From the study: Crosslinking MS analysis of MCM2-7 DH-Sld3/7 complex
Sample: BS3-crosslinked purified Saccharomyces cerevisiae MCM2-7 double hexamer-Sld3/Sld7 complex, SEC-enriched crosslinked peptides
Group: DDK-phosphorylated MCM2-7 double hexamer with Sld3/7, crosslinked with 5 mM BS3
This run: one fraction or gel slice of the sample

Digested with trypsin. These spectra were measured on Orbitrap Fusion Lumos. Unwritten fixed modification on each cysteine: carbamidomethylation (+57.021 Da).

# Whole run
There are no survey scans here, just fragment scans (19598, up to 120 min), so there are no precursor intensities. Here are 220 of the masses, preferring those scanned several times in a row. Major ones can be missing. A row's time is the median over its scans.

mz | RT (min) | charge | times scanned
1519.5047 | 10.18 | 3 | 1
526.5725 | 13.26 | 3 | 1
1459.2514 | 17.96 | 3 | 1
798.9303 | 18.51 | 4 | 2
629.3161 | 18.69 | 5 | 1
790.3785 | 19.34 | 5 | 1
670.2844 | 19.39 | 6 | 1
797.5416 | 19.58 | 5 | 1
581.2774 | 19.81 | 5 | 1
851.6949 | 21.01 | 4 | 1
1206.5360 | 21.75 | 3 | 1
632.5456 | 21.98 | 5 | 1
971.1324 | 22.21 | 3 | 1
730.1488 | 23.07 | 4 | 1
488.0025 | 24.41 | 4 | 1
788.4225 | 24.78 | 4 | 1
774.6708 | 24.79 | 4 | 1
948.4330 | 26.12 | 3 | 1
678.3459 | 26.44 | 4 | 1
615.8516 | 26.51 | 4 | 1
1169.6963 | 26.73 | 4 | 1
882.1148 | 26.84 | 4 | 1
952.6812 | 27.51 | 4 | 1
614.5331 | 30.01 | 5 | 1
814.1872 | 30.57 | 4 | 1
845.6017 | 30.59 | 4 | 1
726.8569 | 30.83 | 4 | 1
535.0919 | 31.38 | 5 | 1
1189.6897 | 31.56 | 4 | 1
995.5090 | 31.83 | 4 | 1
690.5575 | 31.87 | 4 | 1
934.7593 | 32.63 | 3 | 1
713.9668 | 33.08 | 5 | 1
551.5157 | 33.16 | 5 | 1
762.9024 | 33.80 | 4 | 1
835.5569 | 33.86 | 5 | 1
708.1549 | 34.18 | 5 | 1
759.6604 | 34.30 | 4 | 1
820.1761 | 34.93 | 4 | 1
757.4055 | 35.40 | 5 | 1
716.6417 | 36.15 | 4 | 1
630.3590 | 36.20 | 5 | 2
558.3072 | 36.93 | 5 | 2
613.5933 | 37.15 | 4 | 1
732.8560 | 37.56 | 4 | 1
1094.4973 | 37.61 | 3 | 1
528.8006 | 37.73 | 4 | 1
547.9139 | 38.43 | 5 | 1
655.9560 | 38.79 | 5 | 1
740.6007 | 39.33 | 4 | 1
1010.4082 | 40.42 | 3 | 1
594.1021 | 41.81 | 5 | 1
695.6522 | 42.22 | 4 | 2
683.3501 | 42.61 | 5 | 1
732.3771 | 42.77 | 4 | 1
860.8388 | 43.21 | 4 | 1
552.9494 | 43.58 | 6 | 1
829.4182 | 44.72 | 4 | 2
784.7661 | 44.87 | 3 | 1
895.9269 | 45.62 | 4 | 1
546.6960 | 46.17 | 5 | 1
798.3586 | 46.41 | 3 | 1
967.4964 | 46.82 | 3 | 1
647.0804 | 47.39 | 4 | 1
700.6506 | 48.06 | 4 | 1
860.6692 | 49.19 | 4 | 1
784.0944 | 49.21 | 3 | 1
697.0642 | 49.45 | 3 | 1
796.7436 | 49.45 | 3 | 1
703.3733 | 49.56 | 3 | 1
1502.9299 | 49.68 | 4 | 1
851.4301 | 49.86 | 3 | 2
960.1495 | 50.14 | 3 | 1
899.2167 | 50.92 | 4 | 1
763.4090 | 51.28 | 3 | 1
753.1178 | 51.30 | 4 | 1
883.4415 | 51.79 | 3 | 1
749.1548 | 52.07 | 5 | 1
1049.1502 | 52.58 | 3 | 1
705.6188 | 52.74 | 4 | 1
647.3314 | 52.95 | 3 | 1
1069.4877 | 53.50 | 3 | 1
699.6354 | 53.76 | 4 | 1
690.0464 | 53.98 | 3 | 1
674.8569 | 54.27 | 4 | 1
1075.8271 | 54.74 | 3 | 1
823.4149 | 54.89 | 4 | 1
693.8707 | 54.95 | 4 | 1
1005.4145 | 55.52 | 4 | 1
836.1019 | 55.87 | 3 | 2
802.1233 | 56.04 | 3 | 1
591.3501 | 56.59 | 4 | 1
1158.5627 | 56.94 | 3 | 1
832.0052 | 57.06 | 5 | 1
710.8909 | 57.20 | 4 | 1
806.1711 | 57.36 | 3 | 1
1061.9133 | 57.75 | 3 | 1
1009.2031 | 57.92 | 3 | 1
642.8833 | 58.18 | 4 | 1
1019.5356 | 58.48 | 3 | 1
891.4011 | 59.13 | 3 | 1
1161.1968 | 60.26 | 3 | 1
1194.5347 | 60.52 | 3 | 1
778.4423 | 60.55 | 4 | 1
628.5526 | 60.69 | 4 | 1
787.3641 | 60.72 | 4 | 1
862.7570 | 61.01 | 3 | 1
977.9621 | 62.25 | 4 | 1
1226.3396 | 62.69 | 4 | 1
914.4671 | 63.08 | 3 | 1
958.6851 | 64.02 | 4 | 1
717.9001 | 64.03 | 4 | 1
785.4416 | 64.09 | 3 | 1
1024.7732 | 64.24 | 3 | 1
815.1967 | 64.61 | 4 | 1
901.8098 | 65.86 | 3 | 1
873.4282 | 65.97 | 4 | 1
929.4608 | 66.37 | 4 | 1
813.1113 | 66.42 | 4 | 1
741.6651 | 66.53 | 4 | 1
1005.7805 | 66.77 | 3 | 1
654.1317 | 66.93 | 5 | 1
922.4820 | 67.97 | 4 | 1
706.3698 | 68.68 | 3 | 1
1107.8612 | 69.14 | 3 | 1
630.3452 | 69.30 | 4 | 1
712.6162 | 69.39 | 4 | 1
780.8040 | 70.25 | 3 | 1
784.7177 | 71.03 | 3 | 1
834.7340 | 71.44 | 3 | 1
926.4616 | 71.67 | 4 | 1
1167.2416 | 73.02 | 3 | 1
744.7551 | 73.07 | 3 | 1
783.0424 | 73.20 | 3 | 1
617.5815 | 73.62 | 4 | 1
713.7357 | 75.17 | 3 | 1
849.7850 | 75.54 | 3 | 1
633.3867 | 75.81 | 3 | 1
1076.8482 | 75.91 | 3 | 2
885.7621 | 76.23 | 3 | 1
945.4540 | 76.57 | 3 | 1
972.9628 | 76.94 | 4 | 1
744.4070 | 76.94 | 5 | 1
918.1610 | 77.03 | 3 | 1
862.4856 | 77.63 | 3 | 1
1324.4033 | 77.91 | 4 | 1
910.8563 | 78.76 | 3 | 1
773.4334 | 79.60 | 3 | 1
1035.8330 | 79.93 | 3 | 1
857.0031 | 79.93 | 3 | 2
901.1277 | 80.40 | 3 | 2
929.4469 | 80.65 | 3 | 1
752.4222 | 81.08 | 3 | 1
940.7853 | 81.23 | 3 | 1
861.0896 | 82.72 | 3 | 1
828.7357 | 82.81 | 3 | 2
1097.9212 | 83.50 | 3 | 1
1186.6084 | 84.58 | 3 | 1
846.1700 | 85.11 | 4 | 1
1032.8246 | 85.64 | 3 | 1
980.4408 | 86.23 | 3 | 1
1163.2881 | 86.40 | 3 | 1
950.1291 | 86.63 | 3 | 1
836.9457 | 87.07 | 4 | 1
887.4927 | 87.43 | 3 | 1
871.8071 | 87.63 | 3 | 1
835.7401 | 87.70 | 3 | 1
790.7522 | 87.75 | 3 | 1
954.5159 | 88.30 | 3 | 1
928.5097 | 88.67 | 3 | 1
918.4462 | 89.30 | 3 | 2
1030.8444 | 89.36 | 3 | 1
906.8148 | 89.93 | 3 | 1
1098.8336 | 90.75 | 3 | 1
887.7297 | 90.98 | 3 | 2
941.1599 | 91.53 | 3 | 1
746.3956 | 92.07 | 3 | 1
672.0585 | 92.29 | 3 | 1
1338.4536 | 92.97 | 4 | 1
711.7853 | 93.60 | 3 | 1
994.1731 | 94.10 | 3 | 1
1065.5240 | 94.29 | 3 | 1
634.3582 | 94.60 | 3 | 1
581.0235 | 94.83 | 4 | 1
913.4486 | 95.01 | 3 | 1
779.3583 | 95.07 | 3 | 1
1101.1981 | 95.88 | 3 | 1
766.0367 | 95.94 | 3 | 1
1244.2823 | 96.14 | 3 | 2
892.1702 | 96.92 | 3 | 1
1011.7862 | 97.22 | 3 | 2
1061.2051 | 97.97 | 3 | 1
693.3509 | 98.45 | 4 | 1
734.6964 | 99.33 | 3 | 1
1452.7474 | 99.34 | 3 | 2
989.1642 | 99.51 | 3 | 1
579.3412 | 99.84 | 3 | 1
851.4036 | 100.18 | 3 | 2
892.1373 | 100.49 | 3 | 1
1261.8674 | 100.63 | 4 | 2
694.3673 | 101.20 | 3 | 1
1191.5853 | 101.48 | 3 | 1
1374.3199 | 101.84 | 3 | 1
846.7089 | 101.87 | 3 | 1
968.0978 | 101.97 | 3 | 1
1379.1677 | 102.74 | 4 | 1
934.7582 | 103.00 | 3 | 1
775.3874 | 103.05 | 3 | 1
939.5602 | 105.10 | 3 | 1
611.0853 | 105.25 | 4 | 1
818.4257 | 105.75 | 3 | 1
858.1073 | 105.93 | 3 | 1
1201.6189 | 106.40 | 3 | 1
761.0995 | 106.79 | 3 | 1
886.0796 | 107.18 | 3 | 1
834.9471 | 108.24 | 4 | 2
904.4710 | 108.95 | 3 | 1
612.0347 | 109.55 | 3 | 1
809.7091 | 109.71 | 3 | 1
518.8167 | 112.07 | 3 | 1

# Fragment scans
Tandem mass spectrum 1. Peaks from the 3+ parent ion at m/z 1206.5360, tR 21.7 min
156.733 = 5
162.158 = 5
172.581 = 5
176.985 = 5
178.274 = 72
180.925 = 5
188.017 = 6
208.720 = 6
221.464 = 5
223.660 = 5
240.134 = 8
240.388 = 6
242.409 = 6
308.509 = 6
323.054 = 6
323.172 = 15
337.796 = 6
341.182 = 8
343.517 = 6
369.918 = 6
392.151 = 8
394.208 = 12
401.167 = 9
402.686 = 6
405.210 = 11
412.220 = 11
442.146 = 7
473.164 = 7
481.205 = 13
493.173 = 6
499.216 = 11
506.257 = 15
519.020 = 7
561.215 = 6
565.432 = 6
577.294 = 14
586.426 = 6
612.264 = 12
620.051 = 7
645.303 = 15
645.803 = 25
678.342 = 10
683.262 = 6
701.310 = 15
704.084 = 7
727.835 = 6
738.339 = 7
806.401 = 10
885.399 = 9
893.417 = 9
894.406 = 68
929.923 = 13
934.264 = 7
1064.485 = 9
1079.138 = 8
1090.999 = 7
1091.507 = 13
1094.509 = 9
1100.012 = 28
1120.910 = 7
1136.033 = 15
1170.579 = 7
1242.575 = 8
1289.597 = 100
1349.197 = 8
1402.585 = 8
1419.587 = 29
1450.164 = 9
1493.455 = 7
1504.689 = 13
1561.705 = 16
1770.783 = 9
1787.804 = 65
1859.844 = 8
Annotation:
ion	m/z
y3	405.210
y4	506.257
y5	577.294
y6	678.342
y7	806.401
y9	1064.485
y11	1289.597
y11^2+	645.303
y13	1504.689
y14	1561.705
y16	1787.804
y16^2+	894.406
y17^2+	929.923
y21^2+	1100.012
y29^2+	1450.164
b5	561.215
b15	1419.587
y16-NH3	1770.783
y16-H2O^2+	885.399
y21-H2O^2+	1090.999
y21-NH3^2+	1091.507
AAP internal	240.134
PAAT internal	341.182
PSTD internal	401.167
PAATA internal	412.220
PEGSQ internal	499.216
PQEEQ internal	612.264
Hits: {"ENSTEASPSTDASAAPAATAPEGSQPQEEQTATTER": "90%"}

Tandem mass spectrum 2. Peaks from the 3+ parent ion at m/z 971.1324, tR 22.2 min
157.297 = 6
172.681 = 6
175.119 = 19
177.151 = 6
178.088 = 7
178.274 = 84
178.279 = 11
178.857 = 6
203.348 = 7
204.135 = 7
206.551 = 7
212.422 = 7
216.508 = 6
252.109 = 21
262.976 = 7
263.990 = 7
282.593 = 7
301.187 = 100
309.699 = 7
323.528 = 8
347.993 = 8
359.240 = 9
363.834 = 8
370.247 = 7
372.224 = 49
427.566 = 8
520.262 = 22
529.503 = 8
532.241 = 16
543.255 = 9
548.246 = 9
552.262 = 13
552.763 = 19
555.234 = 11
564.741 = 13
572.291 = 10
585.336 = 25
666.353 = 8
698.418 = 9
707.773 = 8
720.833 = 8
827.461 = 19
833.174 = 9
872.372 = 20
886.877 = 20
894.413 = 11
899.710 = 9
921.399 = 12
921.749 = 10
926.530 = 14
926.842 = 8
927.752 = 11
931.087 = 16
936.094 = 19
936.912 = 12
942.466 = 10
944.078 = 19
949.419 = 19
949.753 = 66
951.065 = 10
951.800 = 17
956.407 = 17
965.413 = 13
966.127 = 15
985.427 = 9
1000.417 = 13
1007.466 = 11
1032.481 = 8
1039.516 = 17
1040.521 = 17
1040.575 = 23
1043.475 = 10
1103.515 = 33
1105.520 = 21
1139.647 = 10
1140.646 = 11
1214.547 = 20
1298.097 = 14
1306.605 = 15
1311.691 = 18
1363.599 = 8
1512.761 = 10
Annotation:
ion	m/z
y2	204.135
y3	301.187
y4	372.224
y6	585.336
y7	698.418
y8	827.461
y9	926.530
y10	1040.575
y11	1139.647
y13	1311.691
y15	1512.761
b2	252.109
b8	1000.417
b10	1214.547
b16^2+	886.877
b9-H2O^2+	548.246
y11 M+1	1140.646
Hits: {"NHKEEM(ox)SQLTGQNSGDVNVEINVAPGK": "99%"}

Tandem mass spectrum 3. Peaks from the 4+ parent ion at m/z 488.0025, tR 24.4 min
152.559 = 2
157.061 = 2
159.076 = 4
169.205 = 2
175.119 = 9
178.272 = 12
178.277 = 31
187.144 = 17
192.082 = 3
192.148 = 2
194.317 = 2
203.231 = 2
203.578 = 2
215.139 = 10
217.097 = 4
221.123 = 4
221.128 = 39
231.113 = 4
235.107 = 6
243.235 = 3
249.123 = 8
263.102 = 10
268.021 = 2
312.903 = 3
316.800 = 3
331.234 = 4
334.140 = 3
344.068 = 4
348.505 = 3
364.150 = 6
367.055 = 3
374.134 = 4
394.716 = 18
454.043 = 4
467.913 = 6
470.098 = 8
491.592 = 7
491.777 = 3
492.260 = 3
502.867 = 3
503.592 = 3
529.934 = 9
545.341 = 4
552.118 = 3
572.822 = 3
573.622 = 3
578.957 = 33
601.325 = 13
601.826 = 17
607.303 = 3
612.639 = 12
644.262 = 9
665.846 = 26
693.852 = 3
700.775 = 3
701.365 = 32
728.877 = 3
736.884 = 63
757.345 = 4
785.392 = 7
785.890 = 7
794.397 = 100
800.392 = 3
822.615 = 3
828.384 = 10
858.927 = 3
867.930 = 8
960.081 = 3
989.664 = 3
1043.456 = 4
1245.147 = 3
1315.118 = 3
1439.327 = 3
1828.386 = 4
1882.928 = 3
Annotation:
ion	m/z
y1	175.119
y4	545.341
y9^2+	601.325
y10^2+	665.846
y11^2+	701.365
y11^3+	467.913
y12^2+	736.884
y12^3+	491.592
y13^2+	794.397
y13^3+	529.934
y14^2+	867.930
y14^3+	578.957
y15^3+	612.639
b2	215.139
y13-H2O^2+	785.392
y13-NH3^2+	785.890
y14-H2O^2+	858.927
a2	187.144
TF-CO internal	221.128
TF-H2O internal	231.113
FD-CO internal	235.107
TF internal	249.123
FD internal	263.102
FDA internal	334.140
TFD internal	364.150
y9^2+ M+1	601.826
Hits: {"ITFDAAEFTHRDELKR": "99%"}

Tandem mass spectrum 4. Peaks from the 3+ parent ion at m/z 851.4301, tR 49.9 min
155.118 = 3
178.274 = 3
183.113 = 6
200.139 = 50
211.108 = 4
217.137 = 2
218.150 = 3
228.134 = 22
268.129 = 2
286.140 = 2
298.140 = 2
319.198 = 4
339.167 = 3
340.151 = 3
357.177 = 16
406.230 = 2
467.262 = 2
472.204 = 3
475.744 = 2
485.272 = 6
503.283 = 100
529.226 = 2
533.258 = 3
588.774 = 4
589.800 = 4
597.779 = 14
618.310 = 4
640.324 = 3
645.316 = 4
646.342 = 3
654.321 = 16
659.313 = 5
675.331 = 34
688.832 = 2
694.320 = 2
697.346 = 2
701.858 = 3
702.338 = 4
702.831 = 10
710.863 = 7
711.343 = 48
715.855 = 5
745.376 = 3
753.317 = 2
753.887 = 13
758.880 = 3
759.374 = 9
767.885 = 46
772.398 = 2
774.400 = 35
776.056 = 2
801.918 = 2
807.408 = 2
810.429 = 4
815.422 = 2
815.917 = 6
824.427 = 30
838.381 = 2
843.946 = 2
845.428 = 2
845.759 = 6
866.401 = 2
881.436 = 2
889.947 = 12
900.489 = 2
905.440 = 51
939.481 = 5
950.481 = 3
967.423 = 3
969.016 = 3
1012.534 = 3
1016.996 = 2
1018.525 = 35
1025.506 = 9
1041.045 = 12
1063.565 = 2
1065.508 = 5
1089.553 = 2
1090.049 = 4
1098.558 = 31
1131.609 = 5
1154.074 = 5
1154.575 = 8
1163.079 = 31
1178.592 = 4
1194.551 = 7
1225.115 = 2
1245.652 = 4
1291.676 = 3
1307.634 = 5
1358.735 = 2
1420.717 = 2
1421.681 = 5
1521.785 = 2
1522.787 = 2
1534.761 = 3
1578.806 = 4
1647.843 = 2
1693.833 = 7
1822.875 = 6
Annotation:
ion	m/z
y2	218.150
y3	319.198
y4	406.230
y5	503.283
y6	618.310
y7	675.331
y8	774.400
y9	905.440
y10	1018.525
y11	1131.609
y12	1245.652
y13	1358.735
y16^2+	843.946
y17^2+	900.489
y18^2+	969.016
y19^2+	1012.534
y20^2+	1041.045
y21^2+	1098.558
y22^2+	1163.079
b2	228.134
b3	357.177
b4	472.204
b5	529.226
b7	753.317
b8	866.401
b11	1194.551
b11^2+	597.779
b12	1307.634
b12^2+	654.321
b13	1421.681
b13^2+	711.343
b14	1534.761
b14^2+	767.885
b15	1647.843
b15^2+	824.427
b16^2+	889.947
b17^2+	939.481
b19^2+	1025.506
y5-H2O	485.272
y21-H2O^2+	1089.553
y21-NH3^2+	1090.049
y22-H2O^2+	1154.074
y22-NH3^2+	1154.575
b2-NH3	211.108
b3-H2O	339.167
b3-NH3	340.151
b11-H2O^2+	588.774
b12-H2O^2+	645.316
b13-H2O^2+	702.338
b13-NH3^2+	702.831
b14-H2O^2+	758.880
b14-NH3^2+	759.374
b15-H2O^2+	815.422
b15-NH3^2+	815.917
b16-NH3^2+	881.436
b19-NH3^2+	1016.996
a2	200.139
prec-H2O^3+	845.428
prec-NH3^3+	845.759
GDI internal	286.140
Hits: {"NLEN(deam)GSHLRGDINILMVGDPSTAK": "99%"}

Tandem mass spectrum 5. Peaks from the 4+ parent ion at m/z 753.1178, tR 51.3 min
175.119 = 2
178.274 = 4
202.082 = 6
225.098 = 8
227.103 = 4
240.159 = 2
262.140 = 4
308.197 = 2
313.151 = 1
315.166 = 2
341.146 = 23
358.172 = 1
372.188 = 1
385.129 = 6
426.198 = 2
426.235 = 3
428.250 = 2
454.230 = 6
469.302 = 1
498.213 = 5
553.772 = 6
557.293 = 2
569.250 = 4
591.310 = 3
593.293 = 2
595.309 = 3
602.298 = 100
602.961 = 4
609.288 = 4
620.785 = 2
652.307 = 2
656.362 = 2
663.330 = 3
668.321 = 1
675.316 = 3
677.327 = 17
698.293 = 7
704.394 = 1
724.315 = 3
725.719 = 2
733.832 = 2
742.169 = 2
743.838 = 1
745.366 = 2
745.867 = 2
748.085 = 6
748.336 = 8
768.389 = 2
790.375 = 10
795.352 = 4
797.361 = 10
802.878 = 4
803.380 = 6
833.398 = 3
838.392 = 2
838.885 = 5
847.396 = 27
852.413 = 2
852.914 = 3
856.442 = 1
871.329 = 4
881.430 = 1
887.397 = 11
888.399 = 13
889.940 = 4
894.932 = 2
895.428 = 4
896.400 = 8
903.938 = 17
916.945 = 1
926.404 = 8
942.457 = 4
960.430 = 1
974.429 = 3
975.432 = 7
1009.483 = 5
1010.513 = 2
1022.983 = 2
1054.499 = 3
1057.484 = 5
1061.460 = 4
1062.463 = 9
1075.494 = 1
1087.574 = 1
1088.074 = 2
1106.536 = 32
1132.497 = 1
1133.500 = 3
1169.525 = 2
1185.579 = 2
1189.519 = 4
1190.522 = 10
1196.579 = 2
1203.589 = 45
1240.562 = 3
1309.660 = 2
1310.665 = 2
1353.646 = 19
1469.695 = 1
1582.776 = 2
Annotation:
ion	m/z
y2	262.140
y5	609.288
y6	724.315
y7	795.352
y8	896.400
y9	1009.483
y10	1106.536
y10^2+	553.772
y11	1203.589
y11^2+	602.298
b2	225.098
b3	385.129
b4	498.213
b5	569.250
b6	698.293
b7	797.361
b8	926.404
b9	1054.499
b10	1169.525
b11	1240.562
b11^2+	620.785
b12	1353.646
b12^2+	677.327
b14^2+	790.375
b15^2+	847.396
b16^2+	903.938
b16^3+	602.961
y11-H2O	1185.579
y11-H2O^2+	593.293
b12-H2O^2+	668.321
b15-H2O^2+	838.392
b15-NH3^2+	838.885
b16-H2O^2+	894.932
b16-NH3^2+	895.428
PE internal	227.103
LPP internal	308.197
KDA internal	315.166
PEN internal	341.146
KDAI internal	428.250
IPEN internal	454.230
PPLTAD internal	595.309
Hits: {"SHCIAEVEKDAIPENLPPLTADFAEDK": "99%"}

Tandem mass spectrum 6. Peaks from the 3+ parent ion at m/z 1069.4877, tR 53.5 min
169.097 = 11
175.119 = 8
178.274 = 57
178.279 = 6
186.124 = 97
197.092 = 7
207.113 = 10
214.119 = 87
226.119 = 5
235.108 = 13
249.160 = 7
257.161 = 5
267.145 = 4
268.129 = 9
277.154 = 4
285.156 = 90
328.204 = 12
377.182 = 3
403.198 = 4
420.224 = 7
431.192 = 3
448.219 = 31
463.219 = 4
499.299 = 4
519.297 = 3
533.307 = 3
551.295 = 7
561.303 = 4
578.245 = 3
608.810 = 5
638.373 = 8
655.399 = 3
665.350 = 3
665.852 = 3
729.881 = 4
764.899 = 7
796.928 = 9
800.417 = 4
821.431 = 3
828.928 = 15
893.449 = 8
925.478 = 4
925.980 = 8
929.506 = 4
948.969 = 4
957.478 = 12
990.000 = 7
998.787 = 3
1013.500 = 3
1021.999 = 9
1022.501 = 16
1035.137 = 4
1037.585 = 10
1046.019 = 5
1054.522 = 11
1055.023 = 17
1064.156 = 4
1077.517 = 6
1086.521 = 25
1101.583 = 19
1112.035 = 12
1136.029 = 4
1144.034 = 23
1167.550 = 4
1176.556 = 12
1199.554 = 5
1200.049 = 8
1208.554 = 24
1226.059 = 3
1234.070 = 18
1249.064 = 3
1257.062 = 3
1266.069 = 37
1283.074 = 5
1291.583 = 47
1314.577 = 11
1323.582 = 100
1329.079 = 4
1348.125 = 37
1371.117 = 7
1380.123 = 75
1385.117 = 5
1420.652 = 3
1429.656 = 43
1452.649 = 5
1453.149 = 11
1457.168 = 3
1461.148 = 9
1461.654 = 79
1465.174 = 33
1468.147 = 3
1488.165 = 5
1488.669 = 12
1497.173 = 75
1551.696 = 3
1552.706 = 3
Annotation:
ion	m/z
y1	175.119
y5	655.399
y5^2+	328.204
y9	1101.583
y9^2+	551.295
y10^2+	608.810
y11^2+	665.350
y13^2+	764.899
y14^2+	800.417
y15^2+	828.928
y16^2+	893.449
y17^2+	957.478
y18^2+	1021.999
y19^2+	1086.521
y20^2+	1144.034
y21^2+	1208.554
y22^2+	1266.069
y23^2+	1323.582
y24^2+	1380.123
y25^2+	1461.654
y26^2+	1497.173
b2	214.119
b3	285.156
b4	448.219
b5	561.303
y5-NH3	638.373
y9-CH4SO	1037.585
y9-CH4SO^2+	519.297
y15-CH4SO^2+	796.928
y17-CH4SO^2+	925.478
y17-NH3^2+	948.969
y18-CH4SO^2+	990.000
y19-CH4SO^2+	1054.522
y19-H2O^2+	1077.517
y20-CH4SO^2+	1112.035
y21-CH4SO^2+	1176.556
y21-H2O^2+	1199.554
y21-NH3^2+	1200.049
y22-CH4SO^2+	1234.070
y22-H2O^2+	1257.062
y23-CH4SO^2+	1291.583
y23-H2O^2+	1314.577
y24-CH4SO^2+	1348.125
y24-H2O^2+	1371.117
y25-CH4SO^2+	1429.656
y25-H2O^2+	1452.649
y25-NH3^2+	1453.149
y26-CH4SO^2+	1465.174
y26-H2O^2+	1488.165
y26-NH3^2+	1488.669
b2-NH3	197.092
b3-H2O	267.145
b3-NH3	268.129
b4-NH3	431.192
a2	186.124
a3	257.161
a4	420.224
a5	533.307
AY-CO internal	207.113
AY internal	235.108
YI-CO internal	249.160
YI internal	277.154
AYID internal	463.219
y11^2+ M+1	665.852
y17-CH4SO^2+ M+1	925.980
y18^2+ M+1	1022.501
y19-CH4SO^2+ M+1	1055.023
Hits: {"NVAYIDDEDEEQEGAAQLDEM(ox)GLPVQRR": "99%"}

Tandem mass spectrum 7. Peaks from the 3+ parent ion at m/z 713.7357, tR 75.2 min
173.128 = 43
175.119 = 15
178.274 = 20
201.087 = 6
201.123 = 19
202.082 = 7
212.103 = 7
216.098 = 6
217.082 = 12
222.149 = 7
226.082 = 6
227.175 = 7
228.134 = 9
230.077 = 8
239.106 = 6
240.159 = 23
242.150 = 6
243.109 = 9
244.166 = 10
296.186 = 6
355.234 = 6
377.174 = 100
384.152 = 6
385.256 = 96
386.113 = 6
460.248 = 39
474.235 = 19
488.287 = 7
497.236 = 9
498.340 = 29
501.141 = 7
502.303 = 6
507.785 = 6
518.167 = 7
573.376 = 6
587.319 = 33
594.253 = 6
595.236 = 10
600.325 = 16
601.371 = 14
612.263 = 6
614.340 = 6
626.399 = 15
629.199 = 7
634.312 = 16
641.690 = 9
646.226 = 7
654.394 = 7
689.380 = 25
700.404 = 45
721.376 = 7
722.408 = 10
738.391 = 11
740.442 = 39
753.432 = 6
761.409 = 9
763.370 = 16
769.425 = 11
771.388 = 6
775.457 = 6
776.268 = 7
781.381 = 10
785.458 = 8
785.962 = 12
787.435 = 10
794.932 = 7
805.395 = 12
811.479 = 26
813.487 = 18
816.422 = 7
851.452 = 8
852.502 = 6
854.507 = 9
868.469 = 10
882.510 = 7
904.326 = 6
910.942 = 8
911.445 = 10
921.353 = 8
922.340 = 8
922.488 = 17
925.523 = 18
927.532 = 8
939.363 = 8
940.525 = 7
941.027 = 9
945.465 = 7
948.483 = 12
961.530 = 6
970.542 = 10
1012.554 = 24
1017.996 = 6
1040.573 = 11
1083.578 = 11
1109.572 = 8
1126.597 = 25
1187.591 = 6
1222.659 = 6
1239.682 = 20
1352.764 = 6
Annotation:
ion	m/z
y1	175.119
y3	385.256
y4	498.340
y5	626.399
y6	740.442
y7	811.479
y8	925.523
y9	1012.554
y10	1126.597
y11	1239.682
y12	1352.764
b2	201.123
b7	787.435
y10-NH3	1109.572
y11-NH3	1222.659
y17-NH3^2+	961.530
b7-H2O	769.425
b8-H2O	882.510
a2	173.128
QLI internal	355.234
PTFQ internal	474.235
FQLI internal	502.303
PTFQL internal	587.319
PTFQLI internal	700.404
Hits: {"SLPTFQLILNSNANQIPLR": "99%"}

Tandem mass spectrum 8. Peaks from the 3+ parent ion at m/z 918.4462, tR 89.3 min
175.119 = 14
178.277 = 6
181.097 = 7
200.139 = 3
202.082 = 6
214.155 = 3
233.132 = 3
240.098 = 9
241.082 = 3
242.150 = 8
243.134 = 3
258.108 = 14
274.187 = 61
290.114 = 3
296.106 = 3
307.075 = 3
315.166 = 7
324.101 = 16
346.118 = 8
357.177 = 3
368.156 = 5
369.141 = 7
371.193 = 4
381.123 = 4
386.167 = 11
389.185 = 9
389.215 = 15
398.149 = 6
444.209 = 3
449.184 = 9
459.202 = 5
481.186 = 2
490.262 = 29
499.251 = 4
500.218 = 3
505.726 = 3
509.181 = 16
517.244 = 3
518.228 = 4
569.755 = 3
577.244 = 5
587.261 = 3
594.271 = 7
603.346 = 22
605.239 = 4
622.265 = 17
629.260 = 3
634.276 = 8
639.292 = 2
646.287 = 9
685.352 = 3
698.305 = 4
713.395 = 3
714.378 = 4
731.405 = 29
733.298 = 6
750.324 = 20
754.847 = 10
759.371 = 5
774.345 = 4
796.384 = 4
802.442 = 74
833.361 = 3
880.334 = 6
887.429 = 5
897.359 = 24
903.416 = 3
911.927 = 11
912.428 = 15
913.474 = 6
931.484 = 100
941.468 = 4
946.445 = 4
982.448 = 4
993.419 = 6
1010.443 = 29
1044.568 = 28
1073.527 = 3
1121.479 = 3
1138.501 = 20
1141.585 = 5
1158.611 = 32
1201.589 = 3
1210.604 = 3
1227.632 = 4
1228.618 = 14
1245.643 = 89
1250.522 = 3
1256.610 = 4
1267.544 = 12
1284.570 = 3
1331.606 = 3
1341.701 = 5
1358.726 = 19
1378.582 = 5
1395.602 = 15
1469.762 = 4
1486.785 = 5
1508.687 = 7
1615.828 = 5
Annotation:
ion	m/z
y1	175.119
y2	274.187
y3	389.215
y4	490.262
y5	603.346
y6	731.405
y7	802.442
y8	931.484
y9	1044.568
y10	1158.611
y11	1245.643
y12	1358.726
y13	1486.785
y14	1615.828
b2	324.101
b3	381.123
b4	509.181
b5	622.265
b6	750.324
b7	897.359
b8	1010.443
b9	1138.501
b10	1267.544
b11	1395.602
b12	1508.687
y6-H2O	713.395
y6-NH3	714.378
y8-H2O	913.474
y10-NH3	1141.585
y11-H2O	1227.632
y11-NH3	1228.618
y12-NH3	1341.701
y13-NH3	1469.762
b5-NH3	605.239
b6-NH3	733.298
b7-CH4SO	833.361
b7-NH3	880.334
b8-CH4SO	946.445
b8-NH3	993.419
b9-NH3	1121.479
b10-NH3	1250.522
b11-CH4SO	1331.606
b11-NH3	1378.582
a2	296.106
a4	481.186
a5	594.271
a8	982.448
SN internal	202.082
QL-CO internal	214.155
QE-H2O internal	240.098
QL internal	242.150
LE internal	243.134
QE internal	258.108
ISN internal	315.166
CGQ internal	346.118
NLE internal	357.177
QEQ-H2O internal	368.156
IQE internal	371.193
QEQ internal	386.167
LQM(ox) internal	389.185
SNLE internal	444.209
CGQL internal	459.202
IQEQ internal	499.251
QLQM(ox) internal	517.244
M(ox)IQE internal	518.228
Hits: {"YCGQLQM(ox)IQEQISNLEAQITDVR": "99%"}

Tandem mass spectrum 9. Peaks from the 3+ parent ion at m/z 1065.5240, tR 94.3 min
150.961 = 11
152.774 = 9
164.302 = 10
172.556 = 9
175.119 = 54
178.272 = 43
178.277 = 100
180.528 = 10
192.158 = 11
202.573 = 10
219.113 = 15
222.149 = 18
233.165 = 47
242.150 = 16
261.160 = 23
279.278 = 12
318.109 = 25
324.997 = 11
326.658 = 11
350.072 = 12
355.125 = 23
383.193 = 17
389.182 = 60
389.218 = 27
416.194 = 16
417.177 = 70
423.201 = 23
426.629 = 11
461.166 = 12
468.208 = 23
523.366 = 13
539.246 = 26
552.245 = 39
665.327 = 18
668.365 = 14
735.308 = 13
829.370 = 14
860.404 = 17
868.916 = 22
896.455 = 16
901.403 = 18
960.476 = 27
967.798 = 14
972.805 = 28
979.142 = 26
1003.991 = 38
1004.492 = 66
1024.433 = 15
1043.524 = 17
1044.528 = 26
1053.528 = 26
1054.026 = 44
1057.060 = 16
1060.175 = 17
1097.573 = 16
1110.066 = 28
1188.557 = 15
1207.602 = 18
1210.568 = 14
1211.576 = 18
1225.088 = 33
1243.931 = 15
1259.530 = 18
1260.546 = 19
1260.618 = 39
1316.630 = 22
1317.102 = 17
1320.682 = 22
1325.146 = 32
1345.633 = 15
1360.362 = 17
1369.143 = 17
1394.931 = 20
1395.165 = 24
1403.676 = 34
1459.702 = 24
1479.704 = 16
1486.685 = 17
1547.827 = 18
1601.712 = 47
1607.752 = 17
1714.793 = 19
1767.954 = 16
Annotation:
ion	m/z
y7	896.455
y8	1043.524
y12	1479.704
y13	1607.752
y16^2+	960.476
y17^2+	1003.991
y18^2+	1053.528
y19^2+	1110.066
y21^2+	1225.088
y22^2+	1260.618
y25^2+	1403.676
b2	261.160
b3	389.218
b25^2+	1395.165
y6-H2O^2+	389.182
y18-H2O^2+	1044.528
a2	233.165
y17^2+ M+1	1004.492
y18^2+ M+1	1054.026
Hits: {"FLQGTQADDLVSAIQQNANHFTELFCRA": "90%"}

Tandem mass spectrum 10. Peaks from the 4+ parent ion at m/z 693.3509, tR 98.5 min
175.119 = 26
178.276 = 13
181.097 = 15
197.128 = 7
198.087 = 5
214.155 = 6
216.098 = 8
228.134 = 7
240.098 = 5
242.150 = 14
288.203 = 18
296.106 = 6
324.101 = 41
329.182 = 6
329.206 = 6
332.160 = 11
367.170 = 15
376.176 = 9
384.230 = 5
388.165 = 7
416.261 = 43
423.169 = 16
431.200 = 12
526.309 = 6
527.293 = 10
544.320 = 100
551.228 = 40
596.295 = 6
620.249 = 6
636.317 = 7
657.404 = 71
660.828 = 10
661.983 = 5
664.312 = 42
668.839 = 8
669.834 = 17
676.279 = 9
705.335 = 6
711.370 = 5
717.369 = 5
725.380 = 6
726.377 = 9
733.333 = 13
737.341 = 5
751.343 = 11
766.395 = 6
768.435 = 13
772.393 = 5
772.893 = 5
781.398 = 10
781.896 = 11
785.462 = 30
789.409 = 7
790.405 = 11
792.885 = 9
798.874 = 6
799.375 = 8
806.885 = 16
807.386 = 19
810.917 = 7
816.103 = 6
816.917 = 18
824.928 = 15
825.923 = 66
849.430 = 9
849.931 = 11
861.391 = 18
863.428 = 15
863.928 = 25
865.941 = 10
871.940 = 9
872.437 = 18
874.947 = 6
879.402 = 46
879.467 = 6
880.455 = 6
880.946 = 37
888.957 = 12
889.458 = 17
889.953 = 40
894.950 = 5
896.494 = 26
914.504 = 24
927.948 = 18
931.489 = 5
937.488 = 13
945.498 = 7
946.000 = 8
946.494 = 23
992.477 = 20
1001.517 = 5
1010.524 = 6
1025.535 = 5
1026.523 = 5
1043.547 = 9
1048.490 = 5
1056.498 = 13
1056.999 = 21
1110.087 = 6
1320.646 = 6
Annotation:
ion	m/z
y1	175.119
y2	288.203
y3	416.261
y4	544.320
y5	657.404
y5^2+	329.206
y6	785.462
y7	914.504
y11^2+	669.834
y12^2+	726.377
y13^2+	790.405
y14^2+	825.923
y15^2+	889.953
y16^2+	946.494
y17^2+	1010.524
b2	324.101
b3	423.169
b4	551.228
b5	664.312
b6	751.343
b7	879.402
y4-H2O	526.309
y4-NH3	527.293
y6-NH3	768.435
y7-H2O	896.494
y11-H2O	1320.646
y11-H2O^2+	660.828
y12-H2O^2+	717.369
y13-H2O^2+	781.398
y13-NH3^2+	781.896
y14-H2O^2+	816.917
y15-H2O^2+	880.946
y16-H2O^2+	937.488
y17-H2O^2+	1001.517
b6-H2O	733.333
b7-H2O	861.391
a2	296.106
a5	636.317
SQ-H2O internal	198.087
QL-CO internal	214.155
SQ internal	216.098
VQ internal	228.134
QL internal	242.150
QLS internal	329.182
CVQ internal	388.165
Hits: {"YCVQLSQIQAQISALEEQLQQIR with an aluminium ion in place of three protons (+23.958 Da) (unlocalised)": "90%"}

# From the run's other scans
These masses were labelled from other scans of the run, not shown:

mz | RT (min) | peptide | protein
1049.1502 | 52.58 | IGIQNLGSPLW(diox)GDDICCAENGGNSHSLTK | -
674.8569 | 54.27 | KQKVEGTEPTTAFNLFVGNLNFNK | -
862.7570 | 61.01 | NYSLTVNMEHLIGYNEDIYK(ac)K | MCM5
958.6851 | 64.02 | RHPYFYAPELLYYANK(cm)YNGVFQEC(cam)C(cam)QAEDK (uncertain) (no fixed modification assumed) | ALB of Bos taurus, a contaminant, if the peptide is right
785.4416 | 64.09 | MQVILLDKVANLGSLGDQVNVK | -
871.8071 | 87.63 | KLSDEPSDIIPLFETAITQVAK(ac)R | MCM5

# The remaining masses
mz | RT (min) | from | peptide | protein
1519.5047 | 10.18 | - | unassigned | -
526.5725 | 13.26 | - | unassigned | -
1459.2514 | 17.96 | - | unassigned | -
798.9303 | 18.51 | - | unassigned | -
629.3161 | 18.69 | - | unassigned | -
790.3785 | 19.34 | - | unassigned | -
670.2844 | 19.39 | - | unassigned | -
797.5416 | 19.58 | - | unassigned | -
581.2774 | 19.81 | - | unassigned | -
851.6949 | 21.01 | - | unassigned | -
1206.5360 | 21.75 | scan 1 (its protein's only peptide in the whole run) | ENSTEASPSTDASAAPAATAPEGSQPQEEQTATTER | RAD23 (rests on one peptide)
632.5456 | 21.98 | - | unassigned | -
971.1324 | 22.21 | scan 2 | NHKEEM(ox)SQLTGQNSGDVNVEINVAPGK | -
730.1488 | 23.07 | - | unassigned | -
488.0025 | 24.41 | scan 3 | ITFDAAEFTHRDELKR | SLD7
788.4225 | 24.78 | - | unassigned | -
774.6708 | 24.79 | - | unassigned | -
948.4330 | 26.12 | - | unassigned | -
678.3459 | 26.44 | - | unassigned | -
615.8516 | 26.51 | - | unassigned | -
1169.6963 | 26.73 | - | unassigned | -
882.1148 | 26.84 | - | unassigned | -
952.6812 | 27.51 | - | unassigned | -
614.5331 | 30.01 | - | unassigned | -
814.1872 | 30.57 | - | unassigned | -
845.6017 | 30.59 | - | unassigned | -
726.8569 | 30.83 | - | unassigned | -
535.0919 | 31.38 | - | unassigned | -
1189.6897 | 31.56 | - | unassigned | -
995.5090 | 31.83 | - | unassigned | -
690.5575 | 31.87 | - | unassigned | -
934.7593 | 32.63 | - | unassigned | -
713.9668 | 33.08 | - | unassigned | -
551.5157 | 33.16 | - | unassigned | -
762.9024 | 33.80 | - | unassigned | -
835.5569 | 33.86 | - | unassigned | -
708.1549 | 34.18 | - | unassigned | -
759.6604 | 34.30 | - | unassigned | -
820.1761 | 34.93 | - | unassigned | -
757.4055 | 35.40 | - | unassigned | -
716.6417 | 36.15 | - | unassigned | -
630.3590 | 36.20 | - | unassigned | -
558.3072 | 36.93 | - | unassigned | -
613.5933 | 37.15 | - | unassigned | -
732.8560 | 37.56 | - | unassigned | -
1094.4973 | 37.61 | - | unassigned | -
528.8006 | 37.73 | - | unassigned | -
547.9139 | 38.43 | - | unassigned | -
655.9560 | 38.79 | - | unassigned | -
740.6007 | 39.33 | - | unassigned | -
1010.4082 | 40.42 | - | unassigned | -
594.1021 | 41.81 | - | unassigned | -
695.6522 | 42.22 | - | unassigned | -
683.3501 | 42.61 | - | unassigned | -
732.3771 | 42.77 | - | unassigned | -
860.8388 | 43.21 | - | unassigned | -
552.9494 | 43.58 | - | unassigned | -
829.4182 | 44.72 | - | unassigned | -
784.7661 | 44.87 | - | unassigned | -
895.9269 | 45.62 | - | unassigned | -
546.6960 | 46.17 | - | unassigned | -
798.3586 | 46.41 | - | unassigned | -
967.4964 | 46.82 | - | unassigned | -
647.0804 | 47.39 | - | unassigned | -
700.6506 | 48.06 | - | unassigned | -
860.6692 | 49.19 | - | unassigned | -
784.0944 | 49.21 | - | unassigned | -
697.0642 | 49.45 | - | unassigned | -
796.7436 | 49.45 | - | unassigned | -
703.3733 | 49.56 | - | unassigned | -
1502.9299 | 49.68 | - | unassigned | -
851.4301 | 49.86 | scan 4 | NLEN(deam)GSHLRGDINILMVGDPSTAK | MCM3
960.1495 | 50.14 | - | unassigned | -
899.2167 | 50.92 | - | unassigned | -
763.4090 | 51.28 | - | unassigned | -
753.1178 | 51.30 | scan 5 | SHCIAEVEKDAIPENLPPLTADFAEDK | ALB of Bos taurus, a contaminant
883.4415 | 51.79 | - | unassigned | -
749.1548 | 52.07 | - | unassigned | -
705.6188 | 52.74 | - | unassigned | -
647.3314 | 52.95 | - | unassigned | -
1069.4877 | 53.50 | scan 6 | NVAYIDDEDEEQEGAAQLDEM(ox)GLPVQRR | MCM2
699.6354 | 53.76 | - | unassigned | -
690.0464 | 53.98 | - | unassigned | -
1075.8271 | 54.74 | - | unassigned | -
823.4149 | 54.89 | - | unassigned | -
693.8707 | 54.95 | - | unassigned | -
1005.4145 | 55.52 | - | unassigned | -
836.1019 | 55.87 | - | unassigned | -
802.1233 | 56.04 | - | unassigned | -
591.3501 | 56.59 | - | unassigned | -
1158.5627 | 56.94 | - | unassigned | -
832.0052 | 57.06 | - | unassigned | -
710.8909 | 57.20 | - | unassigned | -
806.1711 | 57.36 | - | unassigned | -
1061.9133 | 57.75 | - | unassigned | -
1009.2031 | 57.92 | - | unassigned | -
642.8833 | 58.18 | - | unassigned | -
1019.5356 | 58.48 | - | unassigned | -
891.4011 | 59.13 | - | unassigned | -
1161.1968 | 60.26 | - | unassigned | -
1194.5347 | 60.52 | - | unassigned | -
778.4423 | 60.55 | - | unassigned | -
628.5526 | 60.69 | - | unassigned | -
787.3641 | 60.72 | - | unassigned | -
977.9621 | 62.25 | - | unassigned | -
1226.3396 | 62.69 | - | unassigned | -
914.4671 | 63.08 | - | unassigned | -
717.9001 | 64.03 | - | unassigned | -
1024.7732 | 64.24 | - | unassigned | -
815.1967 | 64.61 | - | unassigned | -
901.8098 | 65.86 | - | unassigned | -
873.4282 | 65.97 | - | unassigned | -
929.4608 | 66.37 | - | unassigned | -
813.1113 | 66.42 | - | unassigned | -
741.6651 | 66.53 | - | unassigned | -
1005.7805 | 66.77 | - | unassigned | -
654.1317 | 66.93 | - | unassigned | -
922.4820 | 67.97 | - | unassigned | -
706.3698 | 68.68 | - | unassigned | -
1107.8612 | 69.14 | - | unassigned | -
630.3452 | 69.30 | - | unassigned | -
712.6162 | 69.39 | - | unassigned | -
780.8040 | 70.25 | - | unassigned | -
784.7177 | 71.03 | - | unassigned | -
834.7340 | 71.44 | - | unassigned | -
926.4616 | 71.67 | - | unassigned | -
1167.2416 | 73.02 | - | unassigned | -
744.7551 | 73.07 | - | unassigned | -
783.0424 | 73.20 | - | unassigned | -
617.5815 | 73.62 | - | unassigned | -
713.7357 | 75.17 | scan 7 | SLPTFQLILNSNANQIPLR | MCM5
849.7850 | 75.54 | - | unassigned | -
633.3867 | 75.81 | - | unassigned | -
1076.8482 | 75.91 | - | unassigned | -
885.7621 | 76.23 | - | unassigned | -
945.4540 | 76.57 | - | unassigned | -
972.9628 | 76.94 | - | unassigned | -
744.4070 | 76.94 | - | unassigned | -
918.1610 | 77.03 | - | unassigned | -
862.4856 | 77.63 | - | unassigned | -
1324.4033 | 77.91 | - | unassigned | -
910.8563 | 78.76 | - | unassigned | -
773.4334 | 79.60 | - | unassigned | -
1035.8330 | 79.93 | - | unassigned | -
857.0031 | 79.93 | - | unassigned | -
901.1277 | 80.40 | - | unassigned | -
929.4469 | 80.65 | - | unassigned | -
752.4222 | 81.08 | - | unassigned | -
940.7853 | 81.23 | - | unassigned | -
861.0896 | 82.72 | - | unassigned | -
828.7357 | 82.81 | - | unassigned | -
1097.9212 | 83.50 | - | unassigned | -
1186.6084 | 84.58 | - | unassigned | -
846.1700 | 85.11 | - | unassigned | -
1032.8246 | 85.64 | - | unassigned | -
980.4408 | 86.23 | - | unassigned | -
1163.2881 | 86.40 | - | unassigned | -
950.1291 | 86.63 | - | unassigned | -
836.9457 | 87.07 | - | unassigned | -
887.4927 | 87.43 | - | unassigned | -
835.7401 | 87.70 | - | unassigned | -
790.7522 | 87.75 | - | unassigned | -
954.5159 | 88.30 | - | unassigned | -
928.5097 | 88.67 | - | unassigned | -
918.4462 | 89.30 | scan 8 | YCGQLQM(ox)IQEQISNLEAQITDVR | -
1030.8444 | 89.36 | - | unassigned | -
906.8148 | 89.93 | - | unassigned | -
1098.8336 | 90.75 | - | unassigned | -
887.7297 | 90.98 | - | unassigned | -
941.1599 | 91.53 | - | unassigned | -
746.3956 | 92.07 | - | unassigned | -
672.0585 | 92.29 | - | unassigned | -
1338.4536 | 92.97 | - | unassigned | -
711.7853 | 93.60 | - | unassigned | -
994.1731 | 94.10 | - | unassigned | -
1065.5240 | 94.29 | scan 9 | FLQGTQADDLVSAIQQNANHFTELFCRA | MCM7
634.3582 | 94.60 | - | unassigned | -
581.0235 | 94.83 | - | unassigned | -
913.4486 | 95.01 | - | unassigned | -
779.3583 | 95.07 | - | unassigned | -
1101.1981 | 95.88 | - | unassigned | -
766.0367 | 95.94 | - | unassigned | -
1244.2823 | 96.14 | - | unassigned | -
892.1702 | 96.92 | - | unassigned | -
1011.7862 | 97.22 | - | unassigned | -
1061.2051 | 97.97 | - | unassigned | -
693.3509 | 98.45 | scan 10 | YCVQLSQIQAQISALEEQLQQIR plus an aluminium ion in place of three protons (+23.958 Da), site not determined | -
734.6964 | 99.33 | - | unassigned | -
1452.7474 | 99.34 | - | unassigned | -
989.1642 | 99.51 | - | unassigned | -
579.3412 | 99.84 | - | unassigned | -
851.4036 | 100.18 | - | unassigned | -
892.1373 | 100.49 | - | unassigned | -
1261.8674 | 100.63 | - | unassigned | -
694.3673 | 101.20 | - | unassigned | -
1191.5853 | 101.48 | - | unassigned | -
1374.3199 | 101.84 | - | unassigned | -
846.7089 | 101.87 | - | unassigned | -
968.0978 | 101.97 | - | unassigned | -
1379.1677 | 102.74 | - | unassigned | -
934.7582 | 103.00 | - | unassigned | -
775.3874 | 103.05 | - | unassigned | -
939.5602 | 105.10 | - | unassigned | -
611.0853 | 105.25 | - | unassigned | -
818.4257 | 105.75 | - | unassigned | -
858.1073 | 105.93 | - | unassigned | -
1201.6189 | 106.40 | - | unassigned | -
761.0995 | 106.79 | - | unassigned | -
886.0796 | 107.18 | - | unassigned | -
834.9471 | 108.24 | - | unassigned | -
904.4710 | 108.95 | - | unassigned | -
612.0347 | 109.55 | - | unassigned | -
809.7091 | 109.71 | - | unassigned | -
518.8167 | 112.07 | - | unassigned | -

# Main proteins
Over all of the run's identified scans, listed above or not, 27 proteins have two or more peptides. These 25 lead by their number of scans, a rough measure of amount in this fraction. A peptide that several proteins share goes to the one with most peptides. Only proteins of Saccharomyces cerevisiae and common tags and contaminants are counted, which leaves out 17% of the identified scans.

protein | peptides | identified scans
DNA replication licensing factor MCM3 (MCM3, P24279) | 75 | 367
Minichromosome maintenance protein 5 (MCM5, P29496) | 46 | 293
DNA replication licensing factor MCM7 (MCM7, P38132) | 44 | 263
DNA replication licensing factor MCM2 (MCM2, P29469) | 41 | 233
DNA replication licensing factor MCM4 (MCM4, P30665) | 35 | 184
DNA replication licensing factor MCM6 (MCM6, P53091) | 41 | 173
Albumin (ALB, P02769, Bos taurus), a common contaminant | 26 | 91
Mitochondrial morphogenesis protein SLD7 (SLD7, Q08457) | 11 | 59
DNA replication regulator SLD3 (SLD3, P53135) | 30 | 53
Cell division control protein 45 (CDC45, Q08032) | 17 | 36
Protease 1 (P15636, Achromobacter lyticus), a common contaminant | 14 | 27
E3 ubiquitin-protein ligase TOM1 (TOM1, Q03280) | 6 | 6
Heat shock protein SSA2 (SSA2, P10592) | 5 | 6
Origin recognition complex subunit 4 (ORC4, P54791) | 4 | 5
6-phosphofructo-2-kinase 1 (PFK26, P40433) | 4 | 4
Ribosome-associated molecular chaperone SSB2 (SSB2, P40150) (or a close relative) | 3 | 4
Origin recognition complex subunit 2 (ORC2, P32833) | 3 | 4
Cell division control protein 7 (CDC7, P06243) | 2 | 4
Heat shock protein SSA1 (SSA1, P10591) | 3 | 3
Elongation factor 2 (EFT1, P32324) | 3 | 3
Glyceraldehyde-3-phosphate dehydrogenase 3 (TDH3, P00359) | 3 | 3
T-complex protein 1 subunit theta (CCT8, P47079) | 2 | 3
Origin recognition complex subunit 1 (ORC1, P54784) | 2 | 2
T-complex protein 1 subunit zeta (CCT6, P39079) | 2 | 2
Chromatin assembly factor 1 subunit B (CAC2, Q04199) | 2 | 2